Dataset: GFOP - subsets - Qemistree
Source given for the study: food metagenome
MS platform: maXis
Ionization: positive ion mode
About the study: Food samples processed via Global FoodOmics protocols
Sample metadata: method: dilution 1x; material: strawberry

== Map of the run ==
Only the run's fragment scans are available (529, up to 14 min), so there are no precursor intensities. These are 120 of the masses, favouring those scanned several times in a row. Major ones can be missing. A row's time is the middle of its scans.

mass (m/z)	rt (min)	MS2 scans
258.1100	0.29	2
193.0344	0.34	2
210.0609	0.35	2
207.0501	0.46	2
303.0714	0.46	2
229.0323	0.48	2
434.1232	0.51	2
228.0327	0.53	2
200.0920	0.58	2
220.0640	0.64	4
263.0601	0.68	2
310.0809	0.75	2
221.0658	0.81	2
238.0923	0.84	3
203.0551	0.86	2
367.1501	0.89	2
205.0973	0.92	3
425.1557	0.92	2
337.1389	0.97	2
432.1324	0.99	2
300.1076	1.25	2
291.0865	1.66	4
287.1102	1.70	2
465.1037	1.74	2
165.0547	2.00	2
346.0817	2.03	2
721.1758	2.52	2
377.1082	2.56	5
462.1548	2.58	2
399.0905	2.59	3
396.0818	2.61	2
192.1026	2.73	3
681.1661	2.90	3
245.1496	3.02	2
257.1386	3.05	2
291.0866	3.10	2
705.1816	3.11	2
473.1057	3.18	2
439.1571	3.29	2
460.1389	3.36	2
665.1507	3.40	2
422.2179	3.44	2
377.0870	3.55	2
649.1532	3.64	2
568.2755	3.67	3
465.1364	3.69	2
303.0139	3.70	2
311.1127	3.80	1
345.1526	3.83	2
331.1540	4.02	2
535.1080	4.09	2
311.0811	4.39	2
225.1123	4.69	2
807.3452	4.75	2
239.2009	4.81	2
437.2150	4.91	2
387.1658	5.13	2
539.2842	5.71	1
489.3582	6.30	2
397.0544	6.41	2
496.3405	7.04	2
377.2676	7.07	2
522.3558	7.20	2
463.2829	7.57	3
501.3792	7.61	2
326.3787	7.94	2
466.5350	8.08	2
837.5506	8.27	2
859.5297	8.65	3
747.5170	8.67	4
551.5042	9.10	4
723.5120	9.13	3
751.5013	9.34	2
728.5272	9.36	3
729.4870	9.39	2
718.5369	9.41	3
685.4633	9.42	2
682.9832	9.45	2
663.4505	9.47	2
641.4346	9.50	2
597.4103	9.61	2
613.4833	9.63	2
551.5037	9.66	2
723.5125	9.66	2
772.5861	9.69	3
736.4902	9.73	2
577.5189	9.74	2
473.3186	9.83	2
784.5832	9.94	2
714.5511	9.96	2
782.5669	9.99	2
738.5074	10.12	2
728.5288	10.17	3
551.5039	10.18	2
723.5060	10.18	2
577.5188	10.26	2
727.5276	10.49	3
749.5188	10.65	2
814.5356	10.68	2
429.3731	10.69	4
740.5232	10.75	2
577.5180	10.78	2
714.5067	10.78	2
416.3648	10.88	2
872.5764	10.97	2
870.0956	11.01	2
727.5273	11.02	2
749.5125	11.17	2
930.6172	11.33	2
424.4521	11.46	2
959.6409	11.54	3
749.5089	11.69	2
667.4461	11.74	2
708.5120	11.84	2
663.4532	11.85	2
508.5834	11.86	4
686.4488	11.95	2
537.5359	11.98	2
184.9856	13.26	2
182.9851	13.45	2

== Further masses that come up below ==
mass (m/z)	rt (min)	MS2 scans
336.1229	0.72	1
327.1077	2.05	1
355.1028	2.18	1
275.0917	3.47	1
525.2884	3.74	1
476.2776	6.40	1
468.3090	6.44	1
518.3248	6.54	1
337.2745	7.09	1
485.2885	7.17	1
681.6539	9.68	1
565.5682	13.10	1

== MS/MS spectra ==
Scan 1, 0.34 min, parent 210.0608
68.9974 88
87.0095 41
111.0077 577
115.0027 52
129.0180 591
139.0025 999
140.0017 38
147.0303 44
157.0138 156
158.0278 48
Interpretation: [M+NH4]+ of C6H8O7, probably Citric acid, O=C(O)CC(O)(CC(=O)O)C(=O)O. Class: Carboxylic acids and derivatives.
Peak formulas, by exact mass:
68.9974 = C3HO2+
111.0077 = C5H3O3+
115.0027 = C4H3O4+
129.0180 = C5H5O4+
157.0138 = C6H5O5+ loss of 2 H2O + NH3
Possible structures for C6H8O7 [M+NH4]+ (probability):
Citric acid, O=C(O)CC(O)(CC(=O)O)C(=O)O 0.79
none of these 0.21

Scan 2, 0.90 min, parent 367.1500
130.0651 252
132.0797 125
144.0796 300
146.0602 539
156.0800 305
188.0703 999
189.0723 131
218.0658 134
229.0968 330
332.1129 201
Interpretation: Level 3: C17H22N2O7 | [M+H]+ | 1-beta-D-Glucopyranosyl-L-tryptophan or isomer | c12ccccc1n(C1OC(CO)C(O)C(O)C1O)cc2CC(N)C(=O)O. Belongs to Nucleoside and nucleotide analogues.
Peak formulas, by exact mass:
130.0651 = C9H8N+
146.0602 = C9H8NO+
156.0800 = C11H10N+
188.0703 = C11H10NO2+
218.0658 = C8H12NO6+
229.0968 = C13H13N2O2+
332.1129 = C17H18NO6+ loss of H2O + NH3

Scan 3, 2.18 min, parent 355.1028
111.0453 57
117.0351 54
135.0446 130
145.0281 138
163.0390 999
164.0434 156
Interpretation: Chlorogenic Acid, C16H18O9, [M+H]+, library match (level 2). SMILES O=C(C=Cc1ccc(O)c(O)c1)OC1CC(O)(C(=O)O)CC(O)C1O Ambiguous: Cryptochlorogenic acid (O=C(C=Cc1ccc(O)c(O)c1)OC1C(O)CC(O)(C(=O)O)CC1O) fits too. Compound class: Organic oxygen compounds > Organooxygen compounds.
Peak formulas, by exact mass:
135.0446 = C8H7O2+
145.0281 = C9H5O2+
163.0390 = C9H7O3+

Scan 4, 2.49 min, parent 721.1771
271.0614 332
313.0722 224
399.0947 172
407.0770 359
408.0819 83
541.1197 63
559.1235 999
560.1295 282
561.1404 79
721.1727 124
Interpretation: Tentatively Catechin(4alpha->8)pelargonidin 3-O-beta-glucopyranoside, OCC1OC(Oc2cc3c(O)cc(O)c(C4c5c(O)cc(O)cc5OC(c5ccc(O)c(O)c5)C4O)c3[o+]c2-c2ccc(O)cc2)C(O)C(O)C1O or a related isomer (C36H33O16, [M]+).
Peak formulas, by exact mass:
271.0614 = C15H11O5+
313.0722 = C17H13O6+
407.0770 = C22H15O8+
541.1197 = C23H25O15+
559.1235 = C30H23O11+
561.1404 = C30H25O11+
721.1727 = precursor
Possible structures for C36H33O16 [M]+ (probability):
Catechin(4alpha->8)pelargonidin 3-O-beta-glucopyranoside, OCC1OC(Oc2cc3c(O)cc(O)c(C4c5c(O)cc(O)cc5OC(c5ccc(O)c(O)c5)C4O)c3[o+]c2-c2ccc(O)cc2)C(O)C(O)C1O 0.33
OCC1OC(Oc2c(-c3ccc(O)cc3)[o+]c3cc(O)cc(O)c3c2-c2c(O)cc(O)c3c2OC(c2ccc(O)c(O)c2)C(O)C3)C(O)C(O)C1O 0.09
OCC1OC(Oc2cc3c(O)cc(O)c(C4c5c(O)cc(O)cc5OC(c5ccc(O)cc5)C4O)c3[o+]c2-c2ccc(O)c(O)c2)C(O)C(O)C1O 0.09
none of these 0.49

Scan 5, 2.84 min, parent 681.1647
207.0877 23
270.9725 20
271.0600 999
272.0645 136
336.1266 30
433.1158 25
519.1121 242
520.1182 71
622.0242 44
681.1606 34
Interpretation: Tentatively Pelargonidin 3-(6''-malonylglucoside)-5-glucoside, O=C(O)CC(=O)OCC1OC(Oc2cc3c(OC4OC(CO)C(O)C(O)C4O)cc(O)cc3[o+]c2-c2ccc(O)cc2)C(O)C(O)C1O or a related isomer (C30H33O18, [M]+).
Peak formulas, by exact mass:
271.0600 = C15H11O5+
519.1121 = C24H23O13+
681.1606 = precursor

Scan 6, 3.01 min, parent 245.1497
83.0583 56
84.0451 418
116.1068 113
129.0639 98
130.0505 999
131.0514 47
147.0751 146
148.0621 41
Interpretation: [M+H]+ of C11H20N2O4; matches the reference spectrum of CCCCCC(=O)NC(CCC(N)=O)C(=O)O.
Peak formulas, by exact mass:
84.0451 = C4H6NO+
116.1068 = C6H14NO+ (*NC(=O)CCCCC)
130.0505 = C5H8NO3+ (*C(CCC(N)=O)C(=O)O)

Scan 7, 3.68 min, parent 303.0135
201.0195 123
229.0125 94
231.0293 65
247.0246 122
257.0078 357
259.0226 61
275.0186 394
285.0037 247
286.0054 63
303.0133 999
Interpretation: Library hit: Ellagic acid; C14H6O8; [M+H]+; O=c1oc2c(O)c(O)cc3c(=O)oc4c(O)c(O)cc1c4c23. A positional isomer or stereoisomer could give the same spectrum. Belongs to Phenylpropanoids and polyketides > Tannins.
Peak formulas, by exact mass:
231.0293 = C12H7O5+ loss of C2O3
247.0246 = C12H7O6+ loss of C2O2
275.0186 = C13H7O7+ loss of CO
303.0133 = precursor

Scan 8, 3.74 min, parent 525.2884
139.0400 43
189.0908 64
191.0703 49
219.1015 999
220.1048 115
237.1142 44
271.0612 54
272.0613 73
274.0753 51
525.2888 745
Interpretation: Tentatively undecaethylene glycol, OCCOCCOCCOCCOCCOCCOCCOCCOCCOCCOCCO (C22H46O12, [M+Na]+). This ion alone may not settle the call.
Peak formulas, by exact mass:
139.0400 = C7H7O3+
189.0908 = C12H13O2+
191.0703 = C11H11O3+
219.1015 = C13H15O3+
525.2888 = precursor

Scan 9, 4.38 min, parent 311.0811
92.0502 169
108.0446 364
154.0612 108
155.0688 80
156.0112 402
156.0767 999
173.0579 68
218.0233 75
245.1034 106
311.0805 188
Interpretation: [M+H]+ of C12H14N4O4S, probably Sulfadimethoxine, COc1cc(NS(=O)(=O)c2ccc(N)cc2)nc(OC)n1. Class: Benzene and substituted derivatives.
Peak formulas, by exact mass:
92.0502 = C6H6N+ (*c1ccc(N)cc1)
108.0446 = C6H6NO+
154.0612 = C6H8N3O2+ (*Nc1cc(OC)nc(OC)n1)
156.0112 = C6H6NO2S+ (*S(=O)(=O)c1ccc(N)cc1)
156.0767 = C6H10N3O2+ (*Nc1cc(OC)nc(OC)n1)
218.0233 = C6H8N3O4S+ (*S(=O)(=O)Nc1cc(OC)nc(OC)n1)
245.1034 = C12H13N4O2+ loss of H2O2S
311.0805 = precursor
Possible structures for C12H14N4O4S [M+H]+ (probability):
Sulfadimethoxine, COc1cc(NS(=O)(=O)c2ccc(N)cc2)nc(OC)n1 0.79
sulphamoprine, COc1cc(OC)nc(NS(=O)(=O)c2ccc(N)cc2)n1 0.09
Sulfadoxine, COc1ncnc(NS(=O)(=O)c2ccc(N)cc2)c1OC 0.05
none of these 0.07

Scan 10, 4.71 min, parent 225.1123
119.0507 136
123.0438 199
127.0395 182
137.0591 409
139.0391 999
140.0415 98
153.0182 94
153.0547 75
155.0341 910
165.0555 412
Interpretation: Tentatively 2,4,6-trihydroxyphenylhexan-1-one, CCCCCC(=O)c1c(O)cc(O)cc1O (C12H16O4, [M+H]+). Class: Organooxygen compounds.
Peak formulas, by exact mass:
123.0438 = C7H7O2+
127.0395 = C6H7O3+ loss of C6H10O
137.0591 = C8H9O2+ loss of C4H8O2
139.0391 = C7H7O3+ loss of C5H10O
153.0182 = C7H5O4+ loss of C5H12
153.0547 = C8H9O3+ loss of C4H8O
155.0341 = C7H7O4+ loss of C5H10
165.0555 = C9H9O3+ loss of C3H8O
Possible structures for C12H16O4 [M+H]+ (probability):
2,4,6-trihydroxyphenylhexan-1-one, CCCCCC(=O)c1c(O)cc(O)cc1O 0.62
none of these 0.38

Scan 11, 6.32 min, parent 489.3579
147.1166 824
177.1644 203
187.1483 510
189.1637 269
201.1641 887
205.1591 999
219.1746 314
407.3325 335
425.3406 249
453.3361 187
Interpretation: euscaphic acid, C30H48O5, [M+H]+, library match (level 2). SMILES CC1CCC2(C(=O)O)CCC3(C)C(=CCC4C5(C)CC(O)C(O)C(C)(C)C5CCC43C)C2C1(C)O Could also be arjunic acid (CC1(C)CCC2(C(=O)O)CCC3(C)C(=CCC4C5(C)CC(O)C(O)C(C)(C)C5CCC43C)C2C1O). Belongs to Lipids and lipid-like molecules > Prenol lipids.
Peak formulas, by exact mass:
147.1166 = C11H15+
177.1644 = C13H21+
187.1483 = C14H19+
189.1637 = C14H21+
201.1641 = C15H21+
205.1591 = C14H21O+
219.1746 = C15H23O+
407.3325 = C29H43O+
425.3406 = C29H45O2+ loss of CH2O2 + H2O

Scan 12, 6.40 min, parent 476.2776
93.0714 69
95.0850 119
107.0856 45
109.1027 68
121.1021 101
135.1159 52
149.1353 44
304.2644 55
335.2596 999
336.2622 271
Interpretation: Lipid: LPE 18:3 (C23H42NO7P, [M+H]+).
Peak formulas, by exact mass:
95.0850 = C7H11+
107.0856 = C8H11+
121.1021 = C9H13+
304.2644 = C20H34NO+
335.2596 = C21H35O3+

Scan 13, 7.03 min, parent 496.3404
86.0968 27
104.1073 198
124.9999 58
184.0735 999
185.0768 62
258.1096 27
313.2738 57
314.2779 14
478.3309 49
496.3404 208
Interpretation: LPC 16:0, C24H50NO7P, [M+H]+; lysophosphatidylcholine by its class-specific fragments. The spectrum gives chain length, not branching or attachment site.
Peak formulas, by exact mass:
104.1073 = C5H14NO+
124.9999 = C2H6O4P+
184.0735 = C5H15NO4P+
313.2738 = C19H37O3+
478.3309 = C24H49NO6P+ loss of H2O
496.3404 = precursor

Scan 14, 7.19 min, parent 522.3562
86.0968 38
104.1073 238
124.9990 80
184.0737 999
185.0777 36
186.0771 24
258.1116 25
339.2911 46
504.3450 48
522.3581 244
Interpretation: Level 3: LPC 18:1 | C26H52NO7P | [M+H]+. The chain is known only by its carbons and double bonds.
Peak formulas, by exact mass:
104.1073 = C5H14NO+
124.9990 = C2H6O4P+
184.0737 = C5H15NO4P+
504.3450 = C26H51NO6P+ loss of H2O
522.3581 = precursor

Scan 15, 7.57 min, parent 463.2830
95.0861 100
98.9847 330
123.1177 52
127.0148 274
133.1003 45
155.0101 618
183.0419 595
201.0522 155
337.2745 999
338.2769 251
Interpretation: Tentatively CCCCCC=CCC=CCCCCCCCC(=O)OCC(O)COP(=O)(O)OCC or a related isomer (C23H43O7P, [M+H]+). Class: Glycerophospholipids.
Peak formulas, by exact mass:
95.0861 = C7H11+
98.9847 = H4O4P+
123.1177 = C9H15+
127.0148 = C2H8O4P+
133.1003 = C10H13+
155.0101 = C3H8O5P+
183.0419 = C5H12O5P+
201.0522 = C5H14O6P+
337.2745 = C21H37O3+
Possible structures for C23H43O7P [M+H]+ (probability):
CCCCCC=CCC=CCCCCCCCC(=O)OCC(O)COP(=O)(O)OCC 0.41
CCCCCC=CCC=CCCCCCCCC(=O)OC(CO)COP(=O)(O)OCC (in silico) 0.05
none of these 0.54

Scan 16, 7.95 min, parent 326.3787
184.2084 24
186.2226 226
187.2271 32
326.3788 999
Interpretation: [M]+ of C22H48N: Didecyl-dimethylammonium, CCCCCCCCCC[N+](C)(C)CCCCCCCCCC, or an isomer much like it. Class: Organonitrogen compounds.
Peak formulas, by exact mass:
186.2226 = C12H28N+
326.3788 = precursor

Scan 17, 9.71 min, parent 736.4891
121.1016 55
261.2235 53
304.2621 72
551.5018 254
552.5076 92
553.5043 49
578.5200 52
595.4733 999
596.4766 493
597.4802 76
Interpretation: Level 3: PE 36:6 | C41H70NO8P | [M+H]+. Sum composition; the individual chains are not resolved.
Peak formulas, by exact mass:
121.1016 = C9H13+
551.5018 = C35H67O4+
595.4733 = C39H63O4+

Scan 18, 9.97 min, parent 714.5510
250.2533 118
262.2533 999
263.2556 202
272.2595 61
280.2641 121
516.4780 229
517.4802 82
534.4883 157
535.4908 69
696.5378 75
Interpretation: A weak lead: HexCer 34:2;O3, C40H75NO9, [M+H]+.
Peak formulas, by exact mass:
250.2533 = C17H32N+
262.2533 = C18H32N+
272.2595 = C16H34NO2+
280.2641 = C18H34NO+
516.4780 = C34H62NO2+
534.4883 = C34H64NO3+

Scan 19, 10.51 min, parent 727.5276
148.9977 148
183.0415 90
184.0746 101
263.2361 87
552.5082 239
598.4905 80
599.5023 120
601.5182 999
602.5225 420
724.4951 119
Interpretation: Tentatively CCCCCC=CCC=CCCCCCCCC(=O)OC(COC(=O)CCCCCCCC=CCCCCCCCC)COP(=O)(O)OCC or a related isomer (C41H75O8P, [M+H]+).
Peak formulas, by exact mass:
183.0415 = C5H12O5P+
263.2361 = C18H31O+
599.5023 = C39H67O4+
601.5182 = C39H69O4+

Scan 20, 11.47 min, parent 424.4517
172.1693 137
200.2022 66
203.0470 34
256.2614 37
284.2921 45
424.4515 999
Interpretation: Tentatively N-octadecyldecanamide, CCCCCCCCCCCCCCCCCCNC(=O)CCCCCCCCC or a related isomer (C28H57NO, [M+H]+).

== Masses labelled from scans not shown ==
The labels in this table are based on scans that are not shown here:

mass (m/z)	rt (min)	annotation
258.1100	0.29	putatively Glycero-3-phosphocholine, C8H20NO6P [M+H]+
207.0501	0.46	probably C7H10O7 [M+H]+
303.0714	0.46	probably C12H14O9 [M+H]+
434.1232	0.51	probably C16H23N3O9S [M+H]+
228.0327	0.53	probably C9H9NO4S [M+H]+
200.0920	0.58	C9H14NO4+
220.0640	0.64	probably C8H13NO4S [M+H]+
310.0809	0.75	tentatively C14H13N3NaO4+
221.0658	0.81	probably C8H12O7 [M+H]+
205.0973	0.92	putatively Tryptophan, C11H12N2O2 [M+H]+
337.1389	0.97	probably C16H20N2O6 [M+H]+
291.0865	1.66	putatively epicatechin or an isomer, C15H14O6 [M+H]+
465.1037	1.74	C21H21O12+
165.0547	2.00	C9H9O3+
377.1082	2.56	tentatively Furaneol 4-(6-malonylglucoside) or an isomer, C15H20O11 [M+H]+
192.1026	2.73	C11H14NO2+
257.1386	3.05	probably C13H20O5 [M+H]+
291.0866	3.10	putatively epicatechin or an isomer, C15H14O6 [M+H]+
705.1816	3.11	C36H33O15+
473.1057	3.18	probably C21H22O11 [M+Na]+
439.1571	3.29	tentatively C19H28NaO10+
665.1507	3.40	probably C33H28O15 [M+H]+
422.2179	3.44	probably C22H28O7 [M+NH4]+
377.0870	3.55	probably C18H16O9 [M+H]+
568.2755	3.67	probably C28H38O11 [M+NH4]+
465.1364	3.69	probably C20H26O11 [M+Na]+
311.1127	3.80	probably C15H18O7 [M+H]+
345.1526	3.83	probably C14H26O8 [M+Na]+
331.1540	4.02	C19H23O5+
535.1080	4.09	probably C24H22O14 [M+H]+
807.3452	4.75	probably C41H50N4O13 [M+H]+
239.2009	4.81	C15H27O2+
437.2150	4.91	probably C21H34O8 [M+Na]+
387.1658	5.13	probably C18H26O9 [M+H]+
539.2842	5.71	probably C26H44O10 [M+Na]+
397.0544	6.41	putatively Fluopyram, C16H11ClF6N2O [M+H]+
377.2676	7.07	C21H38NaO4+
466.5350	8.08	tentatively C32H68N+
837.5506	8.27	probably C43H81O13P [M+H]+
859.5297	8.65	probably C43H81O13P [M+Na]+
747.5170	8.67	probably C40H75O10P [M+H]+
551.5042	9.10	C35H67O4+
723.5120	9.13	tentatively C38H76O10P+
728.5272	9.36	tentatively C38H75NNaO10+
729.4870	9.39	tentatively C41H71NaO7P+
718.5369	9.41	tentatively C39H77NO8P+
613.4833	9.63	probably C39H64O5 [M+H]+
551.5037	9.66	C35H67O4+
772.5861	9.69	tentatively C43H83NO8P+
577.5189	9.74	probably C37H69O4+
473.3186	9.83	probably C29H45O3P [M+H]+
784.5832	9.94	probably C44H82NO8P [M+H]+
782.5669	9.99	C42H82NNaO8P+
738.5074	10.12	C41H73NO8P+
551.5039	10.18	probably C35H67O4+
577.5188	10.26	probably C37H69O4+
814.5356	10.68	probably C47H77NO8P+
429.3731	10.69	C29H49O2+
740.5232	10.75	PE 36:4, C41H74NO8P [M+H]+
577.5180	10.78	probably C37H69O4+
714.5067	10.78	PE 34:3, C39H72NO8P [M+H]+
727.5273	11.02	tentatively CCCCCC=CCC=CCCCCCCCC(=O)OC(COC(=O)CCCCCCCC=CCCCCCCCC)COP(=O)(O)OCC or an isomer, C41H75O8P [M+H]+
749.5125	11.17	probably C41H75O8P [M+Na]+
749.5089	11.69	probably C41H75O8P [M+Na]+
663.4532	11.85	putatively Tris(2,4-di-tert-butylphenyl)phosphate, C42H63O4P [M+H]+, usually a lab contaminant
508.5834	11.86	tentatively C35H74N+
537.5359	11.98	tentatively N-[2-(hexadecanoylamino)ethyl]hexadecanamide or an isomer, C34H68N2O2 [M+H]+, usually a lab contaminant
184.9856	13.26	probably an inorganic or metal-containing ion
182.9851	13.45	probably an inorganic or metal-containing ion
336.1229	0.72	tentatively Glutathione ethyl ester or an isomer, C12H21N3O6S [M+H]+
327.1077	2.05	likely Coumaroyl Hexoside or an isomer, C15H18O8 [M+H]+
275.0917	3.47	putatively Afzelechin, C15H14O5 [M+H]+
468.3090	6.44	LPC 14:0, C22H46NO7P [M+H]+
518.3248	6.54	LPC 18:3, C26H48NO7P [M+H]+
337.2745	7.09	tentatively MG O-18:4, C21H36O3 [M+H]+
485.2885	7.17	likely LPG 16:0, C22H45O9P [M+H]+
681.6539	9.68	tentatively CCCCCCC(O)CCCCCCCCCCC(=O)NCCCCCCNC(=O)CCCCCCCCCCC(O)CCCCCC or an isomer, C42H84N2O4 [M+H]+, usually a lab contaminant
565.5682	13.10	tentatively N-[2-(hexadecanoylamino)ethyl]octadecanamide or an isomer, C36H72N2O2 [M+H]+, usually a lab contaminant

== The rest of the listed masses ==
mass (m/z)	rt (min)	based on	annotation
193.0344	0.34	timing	probably [M+H]+ of the molecule that gives 210.0609 (likely Citric acid)
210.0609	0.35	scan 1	likely Citric acid, C6H8O7 [M+NH4]+
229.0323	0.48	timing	probably [M+Na]+ of the molecule that gives 207.0501 (C7H10O7)
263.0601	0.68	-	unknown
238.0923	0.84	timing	probably [M+NH4]+ of the molecule that gives 221.0658 (C8H12O7)
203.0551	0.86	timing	probably [M+H-H2O]+ of the molecule that gives 221.0658 (C8H12O7)
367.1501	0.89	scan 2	tentatively 1-beta-D-Glucopyranosyl-L-tryptophan or an isomer, C17H22N2O7 [M+H]+
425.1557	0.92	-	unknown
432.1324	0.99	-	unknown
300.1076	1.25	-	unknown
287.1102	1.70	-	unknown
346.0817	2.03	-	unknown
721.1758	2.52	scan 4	tentatively Catechin(4alpha->8)pelargonidin 3-O-beta-glucopyranoside or an isomer, C36H33O16 [M]+
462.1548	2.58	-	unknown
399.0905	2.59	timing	probably [M+Na]+ of the molecule that gives 377.1082 (tentatively Furaneol 4-(6-malonylglucoside) or an isomer)
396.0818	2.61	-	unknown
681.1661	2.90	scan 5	tentatively Pelargonidin 3-(6''-malonylglucoside)-5-glucoside or an isomer, C30H33O18 [M]+
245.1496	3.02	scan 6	putatively CCCCCC(=O)NC(CCC(N)=O)C(=O)O, C11H20N2O4 [M+H]+
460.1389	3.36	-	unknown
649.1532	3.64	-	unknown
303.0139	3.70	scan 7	putatively Ellagic acid, C14H6O8 [M+H]+
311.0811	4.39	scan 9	likely Sulfadimethoxine, C12H14N4O4S [M+H]+, often an added standard
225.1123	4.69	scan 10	tentatively 2,4,6-trihydroxyphenylhexan-1-one, C12H16O4 [M+H]+
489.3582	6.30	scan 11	putatively euscaphic acid or an isomer, C30H48O5 [M+H]+
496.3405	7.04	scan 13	LPC 16:0, C24H50NO7P [M+H]+
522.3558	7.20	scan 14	LPC 18:1, C26H52NO7P [M+H]+
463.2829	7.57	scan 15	tentatively CCCCCC=CCC=CCCCCCCCC(=O)OCC(O)COP(=O)(O)OCC or an isomer, C23H43O7P [M+H]+
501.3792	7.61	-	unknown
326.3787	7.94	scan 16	Didecyl-dimethylammonium or an isomer, C22H48N [M]+, usually a lab contaminant
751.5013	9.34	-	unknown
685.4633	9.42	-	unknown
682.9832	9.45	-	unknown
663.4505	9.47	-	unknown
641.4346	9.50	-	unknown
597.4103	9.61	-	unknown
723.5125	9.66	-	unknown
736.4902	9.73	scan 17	PE 36:6, C41H70NO8P [M+H]+
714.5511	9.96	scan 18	tentatively HexCer 34:2;O3, C40H75NO9 [M+H]+
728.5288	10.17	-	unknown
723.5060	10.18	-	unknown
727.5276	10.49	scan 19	tentatively CCCCCC=CCC=CCCCCCCCC(=O)OC(COC(=O)CCCCCCCC=CCCCCCCCC)COP(=O)(O)OCC or an isomer, C41H75O8P [M+H]+
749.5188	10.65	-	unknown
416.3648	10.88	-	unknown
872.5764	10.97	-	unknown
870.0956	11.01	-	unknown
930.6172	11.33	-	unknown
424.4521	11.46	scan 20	tentatively N-octadecyldecanamide or an isomer, C28H57NO [M+H]+, usually a lab contaminant
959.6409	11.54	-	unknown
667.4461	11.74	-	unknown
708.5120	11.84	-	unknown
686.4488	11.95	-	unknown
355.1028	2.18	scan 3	putatively Chlorogenic Acid or an isomer, C16H18O9 [M+H]+
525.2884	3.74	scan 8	tentatively undecaethylene glycol, C22H46O12 [M+Na]+, usually a lab contaminant
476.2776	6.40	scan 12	LPE 18:3, C23H42NO7P [M+H]+

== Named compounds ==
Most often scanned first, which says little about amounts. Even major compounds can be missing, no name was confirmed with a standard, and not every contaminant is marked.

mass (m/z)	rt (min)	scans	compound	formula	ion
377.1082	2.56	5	tentatively Furaneol 4-(6-malonylglucoside) or an isomer	C15H20O11	[M+H]+
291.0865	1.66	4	putatively epicatechin or an isomer	C15H14O6	[M+H]+
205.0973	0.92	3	putatively Tryptophan	C11H12N2O2	[M+H]+
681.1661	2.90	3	tentatively Pelargonidin 3-(6''-malonylglucoside)-5-glucoside or an isomer	C30H33O18	[M]+
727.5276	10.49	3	tentatively CCCCCC=CCC=CCCCCCCCC(=O)OC(COC(=O)CCCCCCCC=CCCCCCCCC)COP(=O)(O)OCC or an isomer	C41H75O8P	[M+H]+
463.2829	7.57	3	tentatively CCCCCC=CCC=CCCCCCCCC(=O)OCC(O)COP(=O)(O)OCC or an isomer	C23H43O7P	[M+H]+
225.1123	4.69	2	tentatively 2,4,6-trihydroxyphenylhexan-1-one	C12H16O4	[M+H]+
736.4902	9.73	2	PE 36:6	C41H70NO8P	[M+H]+
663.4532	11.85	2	putatively Tris(2,4-di-tert-butylphenyl)phosphate, usually a lab contaminant	C42H63O4P	[M+H]+
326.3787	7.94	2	Didecyl-dimethylammonium or an isomer, usually a lab contaminant	C22H48N	[M]+
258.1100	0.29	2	putatively Glycero-3-phosphocholine	C8H20NO6P	[M+H]+
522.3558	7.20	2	LPC 18:1	C26H52NO7P	[M+H]+
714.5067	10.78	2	PE 34:3	C39H72NO8P	[M+H]+
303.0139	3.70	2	putatively Ellagic acid	C14H6O8	[M+H]+
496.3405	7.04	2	LPC 16:0	C24H50NO7P	[M+H]+
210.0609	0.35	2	likely Citric acid	C6H8O7	[M+NH4]+
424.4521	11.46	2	tentatively N-octadecyldecanamide or an isomer, usually a lab contaminant	C28H57NO	[M+H]+
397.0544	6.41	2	putatively Fluopyram	C16H11ClF6N2O	[M+H]+
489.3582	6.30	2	putatively euscaphic acid or an isomer	C30H48O5	[M+H]+
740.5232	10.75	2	PE 36:4	C41H74NO8P	[M+H]+
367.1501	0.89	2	tentatively 1-beta-D-Glucopyranosyl-L-tryptophan or an isomer	C17H22N2O7	[M+H]+
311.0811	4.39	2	likely Sulfadimethoxine, often an added standard	C12H14N4O4S	[M+H]+
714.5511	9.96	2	tentatively HexCer 34:2;O3	C40H75NO9	[M+H]+
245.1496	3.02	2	putatively CCCCCC(=O)NC(CCC(N)=O)C(=O)O	C11H20N2O4	[M+H]+
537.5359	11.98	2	tentatively N-[2-(hexadecanoylamino)ethyl]hexadecanamide or an isomer, usually a lab contaminant	C34H68N2O2	[M+H]+
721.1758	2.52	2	tentatively Catechin(4alpha->8)pelargonidin 3-O-beta-glucopyranoside or an isomer	C36H33O16	[M]+
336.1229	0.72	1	tentatively Glutathione ethyl ester or an isomer	C12H21N3O6S	[M+H]+
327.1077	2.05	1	likely Coumaroyl Hexoside or an isomer	C15H18O8	[M+H]+
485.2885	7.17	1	likely LPG 16:0	C22H45O9P	[M+H]+
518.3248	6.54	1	LPC 18:3	C26H48NO7P	[M+H]+
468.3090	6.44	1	LPC 14:0	C22H46NO7P	[M+H]+
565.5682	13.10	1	tentatively N-[2-(hexadecanoylamino)ethyl]octadecanamide or an isomer, usually a lab contaminant	C36H72N2O2	[M+H]+
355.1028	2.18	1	putatively Chlorogenic Acid or an isomer	C16H18O9	[M+H]+
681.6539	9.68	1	tentatively CCCCCCC(O)CCCCCCCCCCC(=O)NCCCCCCNC(=O)CCCCCCCCCCC(O)CCCCCC or an isomer, usually a lab contaminant	C42H84N2O4	[M+H]+
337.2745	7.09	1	tentatively MG O-18:4	C21H36O3	[M+H]+
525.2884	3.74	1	tentatively undecaethylene glycol, usually a lab contaminant	C22H46O12	[M+Na]+
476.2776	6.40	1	LPE 18:3	C23H42NO7P	[M+H]+
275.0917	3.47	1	putatively Afzelechin	C15H14O5	[M+H]+